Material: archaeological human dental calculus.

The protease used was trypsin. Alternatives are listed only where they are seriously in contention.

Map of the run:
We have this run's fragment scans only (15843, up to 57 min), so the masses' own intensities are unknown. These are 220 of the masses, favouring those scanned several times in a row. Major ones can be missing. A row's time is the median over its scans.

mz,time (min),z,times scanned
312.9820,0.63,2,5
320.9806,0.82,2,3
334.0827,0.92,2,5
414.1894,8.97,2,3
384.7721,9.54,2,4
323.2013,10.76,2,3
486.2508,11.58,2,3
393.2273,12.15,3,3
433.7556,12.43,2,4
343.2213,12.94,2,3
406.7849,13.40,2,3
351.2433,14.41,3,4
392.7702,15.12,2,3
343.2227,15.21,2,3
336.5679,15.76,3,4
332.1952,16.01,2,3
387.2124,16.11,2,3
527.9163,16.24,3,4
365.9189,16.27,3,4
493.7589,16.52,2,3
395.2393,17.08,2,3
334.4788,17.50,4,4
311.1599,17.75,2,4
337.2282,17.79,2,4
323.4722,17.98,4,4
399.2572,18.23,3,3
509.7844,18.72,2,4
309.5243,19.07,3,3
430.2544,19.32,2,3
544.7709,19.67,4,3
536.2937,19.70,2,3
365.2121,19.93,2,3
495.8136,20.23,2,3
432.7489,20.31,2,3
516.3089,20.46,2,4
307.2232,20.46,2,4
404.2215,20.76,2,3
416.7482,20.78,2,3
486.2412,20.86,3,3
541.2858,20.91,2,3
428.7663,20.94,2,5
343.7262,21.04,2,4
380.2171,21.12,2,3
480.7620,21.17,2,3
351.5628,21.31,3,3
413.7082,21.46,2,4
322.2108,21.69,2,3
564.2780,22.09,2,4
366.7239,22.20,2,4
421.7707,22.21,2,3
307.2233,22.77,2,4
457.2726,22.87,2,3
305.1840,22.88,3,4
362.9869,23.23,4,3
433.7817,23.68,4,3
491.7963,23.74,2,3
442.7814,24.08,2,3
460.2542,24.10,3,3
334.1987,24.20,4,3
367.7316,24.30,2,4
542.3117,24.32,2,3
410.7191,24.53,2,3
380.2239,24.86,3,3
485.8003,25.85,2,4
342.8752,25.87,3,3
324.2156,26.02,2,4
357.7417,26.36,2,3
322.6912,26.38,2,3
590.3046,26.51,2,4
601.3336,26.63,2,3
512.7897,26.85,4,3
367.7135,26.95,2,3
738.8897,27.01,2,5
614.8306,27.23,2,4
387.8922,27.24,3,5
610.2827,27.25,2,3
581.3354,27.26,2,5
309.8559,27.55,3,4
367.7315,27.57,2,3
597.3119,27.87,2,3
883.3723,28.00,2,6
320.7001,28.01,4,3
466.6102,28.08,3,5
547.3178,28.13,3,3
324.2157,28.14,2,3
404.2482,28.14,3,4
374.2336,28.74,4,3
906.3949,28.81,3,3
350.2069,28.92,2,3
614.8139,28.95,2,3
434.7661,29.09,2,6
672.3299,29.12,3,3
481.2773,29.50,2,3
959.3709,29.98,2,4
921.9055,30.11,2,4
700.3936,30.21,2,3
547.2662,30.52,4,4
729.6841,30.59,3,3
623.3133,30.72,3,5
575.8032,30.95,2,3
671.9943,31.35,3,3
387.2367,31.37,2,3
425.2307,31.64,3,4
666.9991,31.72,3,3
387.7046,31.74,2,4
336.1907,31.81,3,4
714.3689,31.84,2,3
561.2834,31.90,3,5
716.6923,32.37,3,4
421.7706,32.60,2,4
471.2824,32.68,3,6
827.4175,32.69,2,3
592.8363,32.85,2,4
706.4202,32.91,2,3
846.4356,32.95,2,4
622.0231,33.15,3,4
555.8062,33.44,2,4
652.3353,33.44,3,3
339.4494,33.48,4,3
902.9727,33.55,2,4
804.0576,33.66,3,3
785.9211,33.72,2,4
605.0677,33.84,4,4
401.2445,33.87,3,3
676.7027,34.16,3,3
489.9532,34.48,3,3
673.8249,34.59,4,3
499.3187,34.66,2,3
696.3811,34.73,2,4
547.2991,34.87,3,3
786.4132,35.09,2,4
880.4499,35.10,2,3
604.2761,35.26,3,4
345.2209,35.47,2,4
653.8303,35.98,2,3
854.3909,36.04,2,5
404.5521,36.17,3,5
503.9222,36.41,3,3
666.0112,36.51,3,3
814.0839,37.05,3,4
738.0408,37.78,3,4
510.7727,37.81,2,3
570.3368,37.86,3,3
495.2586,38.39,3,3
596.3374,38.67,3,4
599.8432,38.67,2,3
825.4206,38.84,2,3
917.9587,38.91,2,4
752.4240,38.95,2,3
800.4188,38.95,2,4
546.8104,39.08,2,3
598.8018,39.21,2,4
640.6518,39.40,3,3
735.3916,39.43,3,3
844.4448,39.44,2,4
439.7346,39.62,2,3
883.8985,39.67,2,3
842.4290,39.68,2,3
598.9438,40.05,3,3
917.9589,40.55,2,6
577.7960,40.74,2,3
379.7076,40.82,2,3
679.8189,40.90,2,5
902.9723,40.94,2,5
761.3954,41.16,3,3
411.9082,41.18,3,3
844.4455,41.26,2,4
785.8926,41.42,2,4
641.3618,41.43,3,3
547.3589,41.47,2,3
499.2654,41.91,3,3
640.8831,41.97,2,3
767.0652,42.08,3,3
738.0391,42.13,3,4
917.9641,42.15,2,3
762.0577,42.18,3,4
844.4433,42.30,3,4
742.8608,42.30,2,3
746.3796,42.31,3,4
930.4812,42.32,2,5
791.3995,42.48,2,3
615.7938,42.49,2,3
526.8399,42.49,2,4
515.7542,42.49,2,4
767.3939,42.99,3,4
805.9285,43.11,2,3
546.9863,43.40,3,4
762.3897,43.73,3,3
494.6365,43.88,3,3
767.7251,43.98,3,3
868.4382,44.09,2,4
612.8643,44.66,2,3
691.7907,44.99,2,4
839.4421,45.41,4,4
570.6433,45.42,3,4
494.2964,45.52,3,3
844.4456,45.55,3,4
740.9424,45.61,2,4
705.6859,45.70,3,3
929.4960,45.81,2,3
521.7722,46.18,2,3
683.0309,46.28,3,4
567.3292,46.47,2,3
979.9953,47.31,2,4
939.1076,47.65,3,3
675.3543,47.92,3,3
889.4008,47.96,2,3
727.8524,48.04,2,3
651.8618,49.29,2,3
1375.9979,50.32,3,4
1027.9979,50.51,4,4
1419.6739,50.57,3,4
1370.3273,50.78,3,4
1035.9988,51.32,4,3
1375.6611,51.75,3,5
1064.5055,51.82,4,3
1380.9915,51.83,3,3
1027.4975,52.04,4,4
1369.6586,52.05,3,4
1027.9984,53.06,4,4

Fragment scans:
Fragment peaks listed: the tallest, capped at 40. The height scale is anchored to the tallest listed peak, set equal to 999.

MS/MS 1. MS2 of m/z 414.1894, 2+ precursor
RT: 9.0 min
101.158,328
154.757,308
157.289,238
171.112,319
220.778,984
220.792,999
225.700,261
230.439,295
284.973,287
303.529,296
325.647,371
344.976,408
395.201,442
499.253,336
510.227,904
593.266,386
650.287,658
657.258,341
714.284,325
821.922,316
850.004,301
Proposed peptides: {"LGM(+15.99)DGYR": "99%"}
Assignments: 171.112 [b2], 395.201 [y3], 510.227 [y4], 593.266 [y5-CH4SO], 650.287 [y6-CH4SO], 657.258 [y5], 714.284 [y6]

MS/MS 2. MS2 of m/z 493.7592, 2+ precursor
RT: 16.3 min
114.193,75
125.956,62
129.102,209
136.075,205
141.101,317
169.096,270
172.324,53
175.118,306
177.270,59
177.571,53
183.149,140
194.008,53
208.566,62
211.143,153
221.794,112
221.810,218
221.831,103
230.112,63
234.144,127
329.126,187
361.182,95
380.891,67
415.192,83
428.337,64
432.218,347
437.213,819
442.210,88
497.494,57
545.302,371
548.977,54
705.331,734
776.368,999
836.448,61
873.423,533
Proposed peptides: {"IPAC(+57.02)IAGER": "99%"}
Assignments: 141.101 [internal PA-CO], 169.096 [internal PA], 175.118 [y1], 183.149 [a2], 211.143 [b2], 329.126 [internal PAC(+57.02)], 361.182 [y3], 415.192 [y4-NH3], 432.218 [y4], 437.213 [y8 2+], 442.210 [b4], 545.302 [y5], 705.331 [y6], 776.368 [y7], 873.423 [y8]

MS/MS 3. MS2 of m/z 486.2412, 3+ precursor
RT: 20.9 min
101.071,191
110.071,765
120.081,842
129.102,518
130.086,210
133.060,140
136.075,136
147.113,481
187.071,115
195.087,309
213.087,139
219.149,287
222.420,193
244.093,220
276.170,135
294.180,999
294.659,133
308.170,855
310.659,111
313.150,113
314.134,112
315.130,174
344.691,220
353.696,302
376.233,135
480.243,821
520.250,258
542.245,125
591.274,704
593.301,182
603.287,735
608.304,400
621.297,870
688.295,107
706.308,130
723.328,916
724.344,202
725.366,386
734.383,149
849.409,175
Proposed peptides: {"LGHPDTLN(+0.98)QGEFK": "98%"}
Assignments: 101.071 [imm. Q], 110.071 [imm. H], 120.081 [imm. F], 129.102 [y1-H2O], 130.086 [y1-NH3], 147.113 [y1], 187.071 [internal GE], 195.087 [internal GH], 213.087 [internal PD], 244.093 [internal N(+0.98)Q], 276.170 [y2-H2O], 294.180 [y2], 308.170 [b3], 314.134 [internal PDT], 315.130 [internal QGE], 480.243 [y4], 520.250 [b5], 542.245 [internal PDTLN(+0.98)], 591.274 [y5-NH3], 593.301 [a6], 603.287 [b6-H2O], 608.304 [y5], 621.297 [b6], 706.308 [y6-NH3], 723.328 [y6], 734.383 [b7], 849.409 [b8]

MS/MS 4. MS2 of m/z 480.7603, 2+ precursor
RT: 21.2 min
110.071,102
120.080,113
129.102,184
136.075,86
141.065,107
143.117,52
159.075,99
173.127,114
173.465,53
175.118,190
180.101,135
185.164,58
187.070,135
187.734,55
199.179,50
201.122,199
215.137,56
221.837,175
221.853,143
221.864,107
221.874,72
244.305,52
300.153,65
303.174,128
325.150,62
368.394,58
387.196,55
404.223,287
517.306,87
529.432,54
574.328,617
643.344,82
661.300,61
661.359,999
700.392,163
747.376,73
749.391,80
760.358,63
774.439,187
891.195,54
Proposed peptides: {"ADLSGITGAR": "99%"}
Assignments: 159.075 [a2], 173.127 [internal LS-CO], 175.118 [y1], 187.070 [b2], 201.122 [internal LS], 215.137 [internal IT], 300.153 [b3], 303.174 [y3], 387.196 [y4-NH3], 404.223 [y4], 517.306 [y5], 574.328 [y6], 643.344 [y7-H2O], 661.359 [y7], 774.439 [y8]

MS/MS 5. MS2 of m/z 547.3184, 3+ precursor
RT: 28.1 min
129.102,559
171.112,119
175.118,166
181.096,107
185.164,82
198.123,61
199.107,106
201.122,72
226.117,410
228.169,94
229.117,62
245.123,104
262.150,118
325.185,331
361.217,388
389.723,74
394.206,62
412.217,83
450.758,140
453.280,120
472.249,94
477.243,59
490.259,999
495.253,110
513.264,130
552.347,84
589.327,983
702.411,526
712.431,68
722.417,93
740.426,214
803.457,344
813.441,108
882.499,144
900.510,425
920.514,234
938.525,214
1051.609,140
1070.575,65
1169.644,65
Proposed peptides: {"KVPQVSTPTLVEVSR": "99%"}
Assignments: 171.112 [internal TP-CO], 175.118 [y1], 181.096 [internal TP-H2O], 198.123 [internal PQ-CO], 199.107 [internal TP], 201.122 [internal VE-CO], 226.117 [internal PQ], 228.169 [b2], 229.117 [internal VE], 245.123 [y2-NH3], 262.150 [y2], 325.185 [internal VPQ], 361.217 [y3], 412.217 [internal PQVS], 450.758 [y8 2+], 453.280 [b4], 472.249 [y4-H2O], 490.259 [y4], 513.264 [internal PQVST], 552.347 [b5], 589.327 [y5], 702.411 [y6], 712.431 [a7], 722.417 [b7-H2O], 740.426 [b7], 803.457 [y7], 882.499 [y8-H2O], 900.510 [y8], 920.514 [b9-H2O], 938.525 [b9], 1051.609 [b10], 1070.575 [y10-H2O], 1169.644 [y11-H2O]

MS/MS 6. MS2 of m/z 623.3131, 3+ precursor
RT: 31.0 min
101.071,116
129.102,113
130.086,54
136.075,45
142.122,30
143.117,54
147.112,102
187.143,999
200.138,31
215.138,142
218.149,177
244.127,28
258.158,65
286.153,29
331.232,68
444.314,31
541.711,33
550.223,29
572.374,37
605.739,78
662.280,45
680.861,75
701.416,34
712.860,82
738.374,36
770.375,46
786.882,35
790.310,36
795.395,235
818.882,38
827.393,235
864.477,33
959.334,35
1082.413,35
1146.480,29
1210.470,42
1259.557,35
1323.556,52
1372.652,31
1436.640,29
Proposed peptides: {"TLNDM(+15.99)RQEYEQLIAK": "99%"}
Assignments: 101.071 [imm. Q], 129.102 [y1-H2O], 130.086 [y1-NH3], 136.075 [imm. Y], 147.112 [y1], 187.143 [a2], 200.138 [y2-H2O], 215.138 [b2], 218.149 [y2], 331.232 [y3], 444.314 [y4], 572.374 [y5], 680.861 [y11-CH4SO 2+], 701.416 [y6], 712.860 [y11 2+], 738.374 [y12-CH4SO 2+], 770.375 [y12 2+], 795.395 [y13-CH4SO 2+], 818.882 [y13-NH3 2+], 827.393 [y13 2+], 864.477 [y7]

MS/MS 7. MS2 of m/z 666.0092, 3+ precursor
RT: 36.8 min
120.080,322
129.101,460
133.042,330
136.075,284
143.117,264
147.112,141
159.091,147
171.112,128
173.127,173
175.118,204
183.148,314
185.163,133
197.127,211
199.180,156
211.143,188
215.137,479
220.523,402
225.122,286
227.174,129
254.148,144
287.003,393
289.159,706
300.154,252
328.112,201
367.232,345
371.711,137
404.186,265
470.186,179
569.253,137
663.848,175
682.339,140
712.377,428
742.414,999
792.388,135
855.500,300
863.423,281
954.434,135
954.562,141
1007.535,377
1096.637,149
Proposed peptides: {"ELGIC(+57.02)PDDAAVIPIKN(+0.98)NR": "95%"}
Assignments: 133.042 [imm. C(cam)], 143.117 [internal LG-CO], 171.112 [internal LG], 175.118 [y1], 183.148 [internal IP-CO], 211.143 [internal IP], 215.137 [a2], 225.122 [b2-H2O], 289.159 [y2], 300.154 [b3], 328.112 [internal PDD], 371.711 [y6 2+], 404.186 [y3], 470.186 [internal PDDAA], 569.253 [internal PDDAAV], 663.848 [y12 2+], 712.377 [y13 2+], 742.414 [y6], 792.388 [y14 2+], 855.500 [y7], 954.562 [y8], 1096.637 [y10]

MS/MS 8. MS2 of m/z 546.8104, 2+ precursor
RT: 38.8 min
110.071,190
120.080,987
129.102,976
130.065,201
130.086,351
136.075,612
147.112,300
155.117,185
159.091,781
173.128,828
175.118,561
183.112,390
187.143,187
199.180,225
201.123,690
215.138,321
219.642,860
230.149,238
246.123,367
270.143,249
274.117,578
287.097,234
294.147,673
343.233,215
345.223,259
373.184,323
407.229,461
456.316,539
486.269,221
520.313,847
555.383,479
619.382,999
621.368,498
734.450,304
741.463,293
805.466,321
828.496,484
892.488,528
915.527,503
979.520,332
Proposed peptides: {"LSSWVLLM(+15.99)K": "99%"}
Assignments: 129.102 [y1-H2O], 130.086 [y1-NH3], 147.112 [y1], 159.091 [imm. W], 173.128 [a2], 183.112 [b2-H2O], 201.123 [b2], 230.149 [y2-CH4SO], 246.123 [internal SW-CO], 270.143 [b3-H2O], 274.117 [internal SW], 294.147 [y2], 343.233 [y3-CH4SO], 373.184 [internal SWV], 407.229 [y3], 456.316 [y4-CH4SO], 486.269 [internal SWVL], 520.313 [y4], 555.383 [y5-CH4SO], 619.382 [y5], 741.463 [y6-CH4SO], 805.466 [y6], 828.496 [y7-CH4SO], 892.488 [y7], 915.527 [y8-CH4SO], 979.520 [y8]

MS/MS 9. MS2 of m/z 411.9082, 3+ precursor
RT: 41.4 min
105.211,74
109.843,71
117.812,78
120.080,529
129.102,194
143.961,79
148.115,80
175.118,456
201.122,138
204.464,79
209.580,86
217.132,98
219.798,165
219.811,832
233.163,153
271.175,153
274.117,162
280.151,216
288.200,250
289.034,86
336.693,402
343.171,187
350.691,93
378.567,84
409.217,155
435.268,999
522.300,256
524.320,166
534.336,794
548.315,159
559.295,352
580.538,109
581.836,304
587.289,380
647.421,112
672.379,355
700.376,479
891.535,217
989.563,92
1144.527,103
Proposed peptides: {"AN(+0.98)RPFLVFIR": "99%"}
Assignments: 120.080 [imm. F], 175.118 [y1], 271.175 [y2-NH3], 288.200 [y2], 343.171 [b3], 350.691 [b6 2+], 435.268 [y3], 524.320 [y8 2+], 534.336 [y4], 559.295 [a5], 581.836 [y9 2+], 587.289 [b5], 647.421 [y5], 672.379 [a6], 700.376 [b6], 891.535 [y7]

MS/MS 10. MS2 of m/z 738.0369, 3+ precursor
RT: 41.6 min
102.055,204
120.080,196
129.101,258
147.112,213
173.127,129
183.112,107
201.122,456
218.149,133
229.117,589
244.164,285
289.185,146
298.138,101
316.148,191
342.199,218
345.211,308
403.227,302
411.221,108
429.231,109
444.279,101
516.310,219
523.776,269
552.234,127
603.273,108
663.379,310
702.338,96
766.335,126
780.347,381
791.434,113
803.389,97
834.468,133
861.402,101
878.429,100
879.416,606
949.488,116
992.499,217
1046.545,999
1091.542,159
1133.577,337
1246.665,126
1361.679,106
Proposed peptides: {"LGEHN(+0.98)IDVLEGNEQFINAAK": "90%"}
Assignments: 102.055 [imm. E], 120.080 [imm. F], 129.101 [y1-H2O], 147.112 [y1], 201.122 [y2-NH3], 218.149 [y2], 229.117 [internal N(+0.98)I], 289.185 [y3], 342.199 [internal VLE], 403.227 [y4], 516.310 [y5], 552.234 [b5], 663.379 [y6], 780.347 [b7], 791.434 [y7], 861.402 [b8-H2O], 879.416 [b8], 992.499 [b9], 1091.542 [y10]

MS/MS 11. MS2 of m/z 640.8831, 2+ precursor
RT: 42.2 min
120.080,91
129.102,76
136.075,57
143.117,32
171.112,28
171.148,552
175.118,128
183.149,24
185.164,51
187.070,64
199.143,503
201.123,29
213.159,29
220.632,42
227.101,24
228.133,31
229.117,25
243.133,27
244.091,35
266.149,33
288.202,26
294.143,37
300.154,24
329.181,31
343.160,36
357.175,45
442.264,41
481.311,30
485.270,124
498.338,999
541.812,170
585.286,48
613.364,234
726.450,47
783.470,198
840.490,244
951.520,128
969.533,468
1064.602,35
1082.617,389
Proposed peptides: {"VVLEGGIDPILR": "99%"}
Assignments: 143.117 [internal GI-CO], 171.112 [internal GI], 171.148 [a2], 175.118 [y1], 185.164 [internal VL-CO], 187.070 [internal EG], 199.143 [b2], 201.123 [internal ID-CO], 213.159 [internal VL], 228.133 [internal GGI], 229.117 [internal ID], 243.133 [internal LE], 244.091 [internal EGG], 288.202 [y2], 300.154 [internal LEG], 343.160 [internal GGID], 357.175 [internal LEGG], 481.311 [y4-NH3], 485.270 [y9 2+], 498.338 [y4], 541.812 [y10 2+], 613.364 [y5], 726.450 [y6], 783.470 [y7], 840.490 [y8], 951.520 [y9-H2O], 969.533 [y9], 1064.602 [y10-H2O], 1082.617 [y10]

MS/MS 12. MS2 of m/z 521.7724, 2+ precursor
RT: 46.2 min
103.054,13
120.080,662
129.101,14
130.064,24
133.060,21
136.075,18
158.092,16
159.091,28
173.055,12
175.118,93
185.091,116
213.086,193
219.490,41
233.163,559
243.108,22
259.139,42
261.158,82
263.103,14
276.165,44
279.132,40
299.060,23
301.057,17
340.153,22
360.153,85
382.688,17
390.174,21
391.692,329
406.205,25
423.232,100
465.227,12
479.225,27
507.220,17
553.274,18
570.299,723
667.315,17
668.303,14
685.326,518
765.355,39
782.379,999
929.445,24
Proposed peptides: {"LFPDFFTR": "99%"}
Assignments: 120.080 [imm. F], 158.092 [y1-NH3], 175.118 [y1], 185.091 [internal PD-CO], 213.086 [internal PD], 233.163 [a2], 259.139 [y2-NH3], 261.158 [b2], 263.103 [internal DF], 276.165 [y2], 360.153 [internal FPD], 382.688 [y6-H2O 2+], 391.692 [y6 2+], 406.205 [y3-NH3], 423.232 [y3], 465.227 [y7 2+], 507.220 [internal FPDF], 553.274 [y4-NH3], 570.299 [y4], 667.315 [y5-H2O], 668.303 [y5-NH3], 685.326 [y5], 765.355 [y6-NH3], 782.379 [y6], 929.445 [y7]

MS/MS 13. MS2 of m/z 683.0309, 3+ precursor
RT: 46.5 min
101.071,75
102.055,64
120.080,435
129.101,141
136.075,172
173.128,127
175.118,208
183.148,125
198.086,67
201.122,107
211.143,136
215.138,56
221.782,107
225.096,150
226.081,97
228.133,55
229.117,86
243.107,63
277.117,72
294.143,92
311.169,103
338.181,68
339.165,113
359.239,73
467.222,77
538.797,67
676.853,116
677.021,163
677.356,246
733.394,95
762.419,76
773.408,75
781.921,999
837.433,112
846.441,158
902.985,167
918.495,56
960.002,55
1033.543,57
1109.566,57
Proposed peptides: {"QNLEPLFEQYINNLRR": "99%"}
Assignments: 101.071 [a1], 102.055 [imm. E], 120.080 [imm. F], 136.075 [imm. Y], 175.118 [y1], 183.148 [internal PL-CO], 211.143 [internal PL], 225.096 [b2-H2O], 226.081 [b2-NH3], 228.133 [internal NL], 243.107 [b2], 277.117 [internal FE], 338.181 [b3-H2O], 339.165 [b3-NH3], 467.222 [b4-H2O], 538.797 [y8 2+], 676.853 [y10 2+], 677.021 [precursor-H2O 3+], 677.356 [precursor-NH3 3+], 733.394 [y11 2+], 773.408 [y12-NH3 2+], 781.921 [y12 2+], 837.433 [y13-H2O 2+], 846.441 [y13 2+], 902.985 [y14 2+], 960.002 [y15 2+]

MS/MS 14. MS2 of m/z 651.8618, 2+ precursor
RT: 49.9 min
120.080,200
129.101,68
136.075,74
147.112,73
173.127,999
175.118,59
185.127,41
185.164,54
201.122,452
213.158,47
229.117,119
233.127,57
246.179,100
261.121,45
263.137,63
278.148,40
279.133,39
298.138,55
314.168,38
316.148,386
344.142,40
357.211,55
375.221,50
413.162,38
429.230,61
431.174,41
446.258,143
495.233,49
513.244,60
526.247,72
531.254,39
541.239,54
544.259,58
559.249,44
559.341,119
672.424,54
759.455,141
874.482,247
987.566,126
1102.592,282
Proposed peptides: {"SLDLDSIIAEVK": "99%"}
Assignments: 129.101 [y1-H2O], 147.112 [y1], 173.127 [a2], 185.127 [internal IA], 201.122 [b2], 229.117 [internal LD], 246.179 [y2], 298.138 [b3-H2O], 314.168 [internal IAE], 316.148 [b3], 344.142 [internal DLD], 357.211 [y3-H2O], 375.221 [y3], 429.230 [b4], 431.174 [internal DLDS], 446.258 [y4], 526.247 [b5-H2O], 544.259 [b5], 559.341 [y5], 672.424 [y6], 759.455 [y7], 874.482 [y8], 987.566 [y9], 1102.592 [y10]

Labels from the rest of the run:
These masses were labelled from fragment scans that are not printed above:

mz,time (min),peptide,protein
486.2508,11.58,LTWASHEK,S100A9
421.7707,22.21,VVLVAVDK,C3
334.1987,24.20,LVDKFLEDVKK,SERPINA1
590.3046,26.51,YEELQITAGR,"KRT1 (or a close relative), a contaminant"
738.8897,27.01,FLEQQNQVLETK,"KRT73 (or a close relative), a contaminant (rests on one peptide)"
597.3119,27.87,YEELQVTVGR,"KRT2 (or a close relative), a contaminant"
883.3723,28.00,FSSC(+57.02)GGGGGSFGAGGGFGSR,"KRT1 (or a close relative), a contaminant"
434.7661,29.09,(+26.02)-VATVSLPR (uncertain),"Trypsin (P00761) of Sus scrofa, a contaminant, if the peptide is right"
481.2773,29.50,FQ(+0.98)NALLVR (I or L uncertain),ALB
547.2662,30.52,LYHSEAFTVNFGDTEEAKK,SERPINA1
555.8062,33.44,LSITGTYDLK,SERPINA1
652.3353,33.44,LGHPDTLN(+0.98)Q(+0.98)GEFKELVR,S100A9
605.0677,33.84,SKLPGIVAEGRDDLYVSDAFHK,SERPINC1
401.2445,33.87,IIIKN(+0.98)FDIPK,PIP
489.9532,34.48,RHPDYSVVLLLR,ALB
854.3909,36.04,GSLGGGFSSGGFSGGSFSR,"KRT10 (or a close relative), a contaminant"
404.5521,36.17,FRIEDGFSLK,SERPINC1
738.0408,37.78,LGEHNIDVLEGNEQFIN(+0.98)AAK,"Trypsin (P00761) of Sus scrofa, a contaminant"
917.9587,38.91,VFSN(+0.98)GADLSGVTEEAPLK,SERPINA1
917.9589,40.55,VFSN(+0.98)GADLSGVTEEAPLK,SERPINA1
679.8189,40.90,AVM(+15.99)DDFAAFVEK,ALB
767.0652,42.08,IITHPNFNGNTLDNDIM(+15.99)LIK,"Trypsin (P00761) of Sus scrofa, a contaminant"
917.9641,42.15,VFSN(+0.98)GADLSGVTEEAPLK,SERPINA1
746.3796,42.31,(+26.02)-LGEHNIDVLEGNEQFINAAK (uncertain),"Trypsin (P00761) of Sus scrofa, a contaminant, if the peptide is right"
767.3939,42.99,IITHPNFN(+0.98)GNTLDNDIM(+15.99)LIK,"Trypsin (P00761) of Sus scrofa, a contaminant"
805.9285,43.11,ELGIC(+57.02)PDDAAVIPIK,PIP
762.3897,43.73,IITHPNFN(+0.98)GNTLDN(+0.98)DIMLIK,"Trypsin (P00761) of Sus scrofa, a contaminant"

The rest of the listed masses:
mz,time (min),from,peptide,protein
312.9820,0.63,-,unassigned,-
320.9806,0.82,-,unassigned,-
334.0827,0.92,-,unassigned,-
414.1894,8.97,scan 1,LGM(+15.99)DGYR,LYZ
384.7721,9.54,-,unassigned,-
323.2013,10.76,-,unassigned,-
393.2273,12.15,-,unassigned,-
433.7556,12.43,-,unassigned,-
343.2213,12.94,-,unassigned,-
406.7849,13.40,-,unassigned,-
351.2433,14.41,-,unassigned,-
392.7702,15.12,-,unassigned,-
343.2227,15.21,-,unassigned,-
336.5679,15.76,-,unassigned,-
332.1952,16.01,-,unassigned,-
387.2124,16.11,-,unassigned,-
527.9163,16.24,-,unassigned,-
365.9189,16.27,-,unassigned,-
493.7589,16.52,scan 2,IPAC(+57.02)IAGER,DEFA3 (or a close relative)
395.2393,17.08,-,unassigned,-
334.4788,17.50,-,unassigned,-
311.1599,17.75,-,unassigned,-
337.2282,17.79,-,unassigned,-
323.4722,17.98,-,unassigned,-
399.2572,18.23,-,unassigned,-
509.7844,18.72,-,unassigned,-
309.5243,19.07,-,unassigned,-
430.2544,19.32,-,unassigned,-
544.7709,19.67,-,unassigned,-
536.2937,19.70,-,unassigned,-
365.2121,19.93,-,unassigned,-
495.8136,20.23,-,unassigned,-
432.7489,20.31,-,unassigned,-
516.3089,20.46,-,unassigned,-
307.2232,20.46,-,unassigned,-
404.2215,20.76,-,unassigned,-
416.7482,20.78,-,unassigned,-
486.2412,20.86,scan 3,LGHPDTLN(+0.98)QGEFK,S100A9
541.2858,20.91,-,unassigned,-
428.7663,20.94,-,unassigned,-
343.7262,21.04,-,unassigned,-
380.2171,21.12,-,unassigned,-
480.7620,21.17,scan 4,ADLSGITGAR,SERPINA3
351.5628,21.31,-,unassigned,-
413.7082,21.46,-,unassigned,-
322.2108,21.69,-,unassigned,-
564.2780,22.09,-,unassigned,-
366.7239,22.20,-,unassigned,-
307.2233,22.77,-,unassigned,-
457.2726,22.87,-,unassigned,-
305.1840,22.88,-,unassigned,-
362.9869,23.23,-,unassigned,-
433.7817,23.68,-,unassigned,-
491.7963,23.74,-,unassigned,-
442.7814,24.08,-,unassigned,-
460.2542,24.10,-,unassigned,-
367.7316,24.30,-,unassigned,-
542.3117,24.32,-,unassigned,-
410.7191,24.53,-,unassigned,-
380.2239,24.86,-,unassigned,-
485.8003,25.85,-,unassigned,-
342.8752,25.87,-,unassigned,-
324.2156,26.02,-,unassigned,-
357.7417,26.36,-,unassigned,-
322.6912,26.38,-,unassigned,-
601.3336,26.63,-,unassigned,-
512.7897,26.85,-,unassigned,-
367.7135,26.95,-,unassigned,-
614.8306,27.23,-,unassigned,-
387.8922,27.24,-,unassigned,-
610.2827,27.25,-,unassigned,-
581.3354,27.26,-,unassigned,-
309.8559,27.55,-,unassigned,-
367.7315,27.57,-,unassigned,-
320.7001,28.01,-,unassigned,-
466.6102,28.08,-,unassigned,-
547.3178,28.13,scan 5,KVPQVSTPTLVEVSR,ALB
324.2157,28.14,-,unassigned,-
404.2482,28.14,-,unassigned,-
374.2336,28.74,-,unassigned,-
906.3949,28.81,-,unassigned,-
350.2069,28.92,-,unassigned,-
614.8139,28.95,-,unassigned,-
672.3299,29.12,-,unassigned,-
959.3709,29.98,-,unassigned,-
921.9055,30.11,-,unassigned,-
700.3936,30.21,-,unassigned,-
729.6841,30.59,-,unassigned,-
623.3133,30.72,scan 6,TLNDM(+15.99)RQEYEQLIAK,"KRT9 (or a close relative), a contaminant"
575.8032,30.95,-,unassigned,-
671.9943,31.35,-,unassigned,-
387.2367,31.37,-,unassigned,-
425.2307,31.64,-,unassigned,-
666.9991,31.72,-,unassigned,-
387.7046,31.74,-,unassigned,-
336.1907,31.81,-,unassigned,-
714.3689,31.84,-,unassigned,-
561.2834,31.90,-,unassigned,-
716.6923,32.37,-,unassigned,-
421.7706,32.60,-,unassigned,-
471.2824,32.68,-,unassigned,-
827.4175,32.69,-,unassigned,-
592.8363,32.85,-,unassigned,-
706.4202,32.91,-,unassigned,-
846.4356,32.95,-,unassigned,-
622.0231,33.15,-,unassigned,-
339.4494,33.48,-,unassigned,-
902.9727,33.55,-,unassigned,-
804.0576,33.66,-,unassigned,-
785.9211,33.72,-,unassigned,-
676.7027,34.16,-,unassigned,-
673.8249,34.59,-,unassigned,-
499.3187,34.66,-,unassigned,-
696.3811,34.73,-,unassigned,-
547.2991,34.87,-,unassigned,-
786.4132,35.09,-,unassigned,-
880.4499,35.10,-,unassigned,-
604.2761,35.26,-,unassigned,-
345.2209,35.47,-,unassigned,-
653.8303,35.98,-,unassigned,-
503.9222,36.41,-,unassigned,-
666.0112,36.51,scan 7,ELGIC(+57.02)PDDAAVIPIKN(+0.98)NR,PIP
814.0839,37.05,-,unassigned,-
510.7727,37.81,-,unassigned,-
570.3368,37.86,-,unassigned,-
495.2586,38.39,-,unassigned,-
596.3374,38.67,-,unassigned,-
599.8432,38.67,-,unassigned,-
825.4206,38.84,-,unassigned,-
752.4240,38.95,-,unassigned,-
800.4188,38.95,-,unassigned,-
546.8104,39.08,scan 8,LSSWVLLM(+15.99)K,SERPINA1
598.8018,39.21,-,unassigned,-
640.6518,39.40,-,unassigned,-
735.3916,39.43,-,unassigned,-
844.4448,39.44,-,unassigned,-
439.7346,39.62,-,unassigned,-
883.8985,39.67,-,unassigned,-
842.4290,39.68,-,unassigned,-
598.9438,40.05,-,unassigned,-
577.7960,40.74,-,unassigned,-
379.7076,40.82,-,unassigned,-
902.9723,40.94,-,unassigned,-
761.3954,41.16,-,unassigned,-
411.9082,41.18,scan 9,AN(+0.98)RPFLVFIR,SERPINC1
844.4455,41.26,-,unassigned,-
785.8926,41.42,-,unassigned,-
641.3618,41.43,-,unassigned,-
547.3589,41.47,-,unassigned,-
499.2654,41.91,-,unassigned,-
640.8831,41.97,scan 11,VVLEGGIDPILR,MPO
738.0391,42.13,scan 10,LGEHN(+0.98)IDVLEGNEQFINAAK,"Trypsin (P00761) of Sus scrofa, a contaminant"
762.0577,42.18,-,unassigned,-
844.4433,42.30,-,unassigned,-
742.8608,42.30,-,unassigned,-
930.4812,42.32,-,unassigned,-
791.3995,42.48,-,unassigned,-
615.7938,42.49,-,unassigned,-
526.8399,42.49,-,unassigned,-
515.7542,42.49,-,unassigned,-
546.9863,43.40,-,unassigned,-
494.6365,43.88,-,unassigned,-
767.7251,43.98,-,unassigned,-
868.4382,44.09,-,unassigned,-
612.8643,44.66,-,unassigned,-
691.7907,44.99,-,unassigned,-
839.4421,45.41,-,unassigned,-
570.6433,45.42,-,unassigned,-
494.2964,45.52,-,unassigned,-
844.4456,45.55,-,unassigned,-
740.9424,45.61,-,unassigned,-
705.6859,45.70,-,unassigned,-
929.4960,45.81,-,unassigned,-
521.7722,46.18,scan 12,LFPDFFTR,PRTN3
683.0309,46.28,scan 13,QNLEPLFEQYINNLRR,"KRT6A (or a close relative), a contaminant"
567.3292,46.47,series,"probably an ethoxylated polymer, one of a series with steps of C2H4O",-
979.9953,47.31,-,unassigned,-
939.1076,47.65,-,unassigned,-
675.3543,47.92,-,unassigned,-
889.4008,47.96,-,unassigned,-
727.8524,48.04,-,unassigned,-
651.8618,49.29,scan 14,SLDLDSIIAEVK,"KRT1 (or a close relative), a contaminant"
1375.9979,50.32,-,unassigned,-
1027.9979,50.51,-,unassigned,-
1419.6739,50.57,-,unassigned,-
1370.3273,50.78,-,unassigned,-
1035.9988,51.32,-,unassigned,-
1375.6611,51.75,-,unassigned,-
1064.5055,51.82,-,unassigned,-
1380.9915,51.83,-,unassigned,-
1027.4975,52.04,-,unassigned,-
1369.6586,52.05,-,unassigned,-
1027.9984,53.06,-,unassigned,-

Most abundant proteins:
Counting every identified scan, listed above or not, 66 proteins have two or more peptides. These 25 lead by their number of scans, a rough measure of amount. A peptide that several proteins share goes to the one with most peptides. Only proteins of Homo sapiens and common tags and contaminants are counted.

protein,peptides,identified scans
"Albumin (ALB, P02768)",36,94
"Keratin, type II cytoskeletal 1 (KRT1, P04264), a common contaminant",41,88
"Trypsin (P00761, Sus scrofa), a common contaminant",25,78
"Alpha-1-antitrypsin (SERPINA1, P01009)",28,66
"Antithrombin-III (SERPINC1, P01008)",15,54
"Keratin, type I cytoskeletal 10 (KRT10, P13645), a common contaminant",28,52
"Keratin, type I cytoskeletal 9 (KRT9, P35527), a common contaminant",25,48
"Keratin, type II cytoskeletal 2 epidermal (KRT2, P35908), a common contaminant",25,38
"Protein S100-A9 (S100A9, P06702)",8,35
"Myeloperoxidase (MPO, P05164)",13,29
"Prolactin-inducible protein (PIP, P12273)",9,23
"Protein S100-A8 (S100A8, P05109)",9,22
"Lysozyme C (LYZ, P61626)",7,18
"Keratin, type II cytoskeletal 6A (KRT6A, P02538) (or a close relative), a common contaminant",14,16
"Keratin, type I cytoskeletal 14 (KRT14, P02533), a common contaminant",11,15
"Beta-lactoglobulin (LGB, P02754, Bos taurus), a common contaminant",6,14
"Lactotransferrin (LTF, P02788)",11,11
"Complement C3 (C3, P01024)",11,11
"Alpha-1-antichymotrypsin (SERPINA3, P01011)",6,10
"Keratin, type II cytoskeletal 5 (KRT5, P13647), a common contaminant",8,9
"Bactericidal permeability-increasing protein (BPI, P17213)",7,9
"Protein LEG1 homolog (LEG1, Q6P5S2)",5,9
"Leukocyte elastase inhibitor (SERPINB1, P30740)",5,9
"Keratin, type I cytoskeletal 16 (KRT16, P08779), a common contaminant",6,8
"Desmoplakin (DSP, P15924)",7,7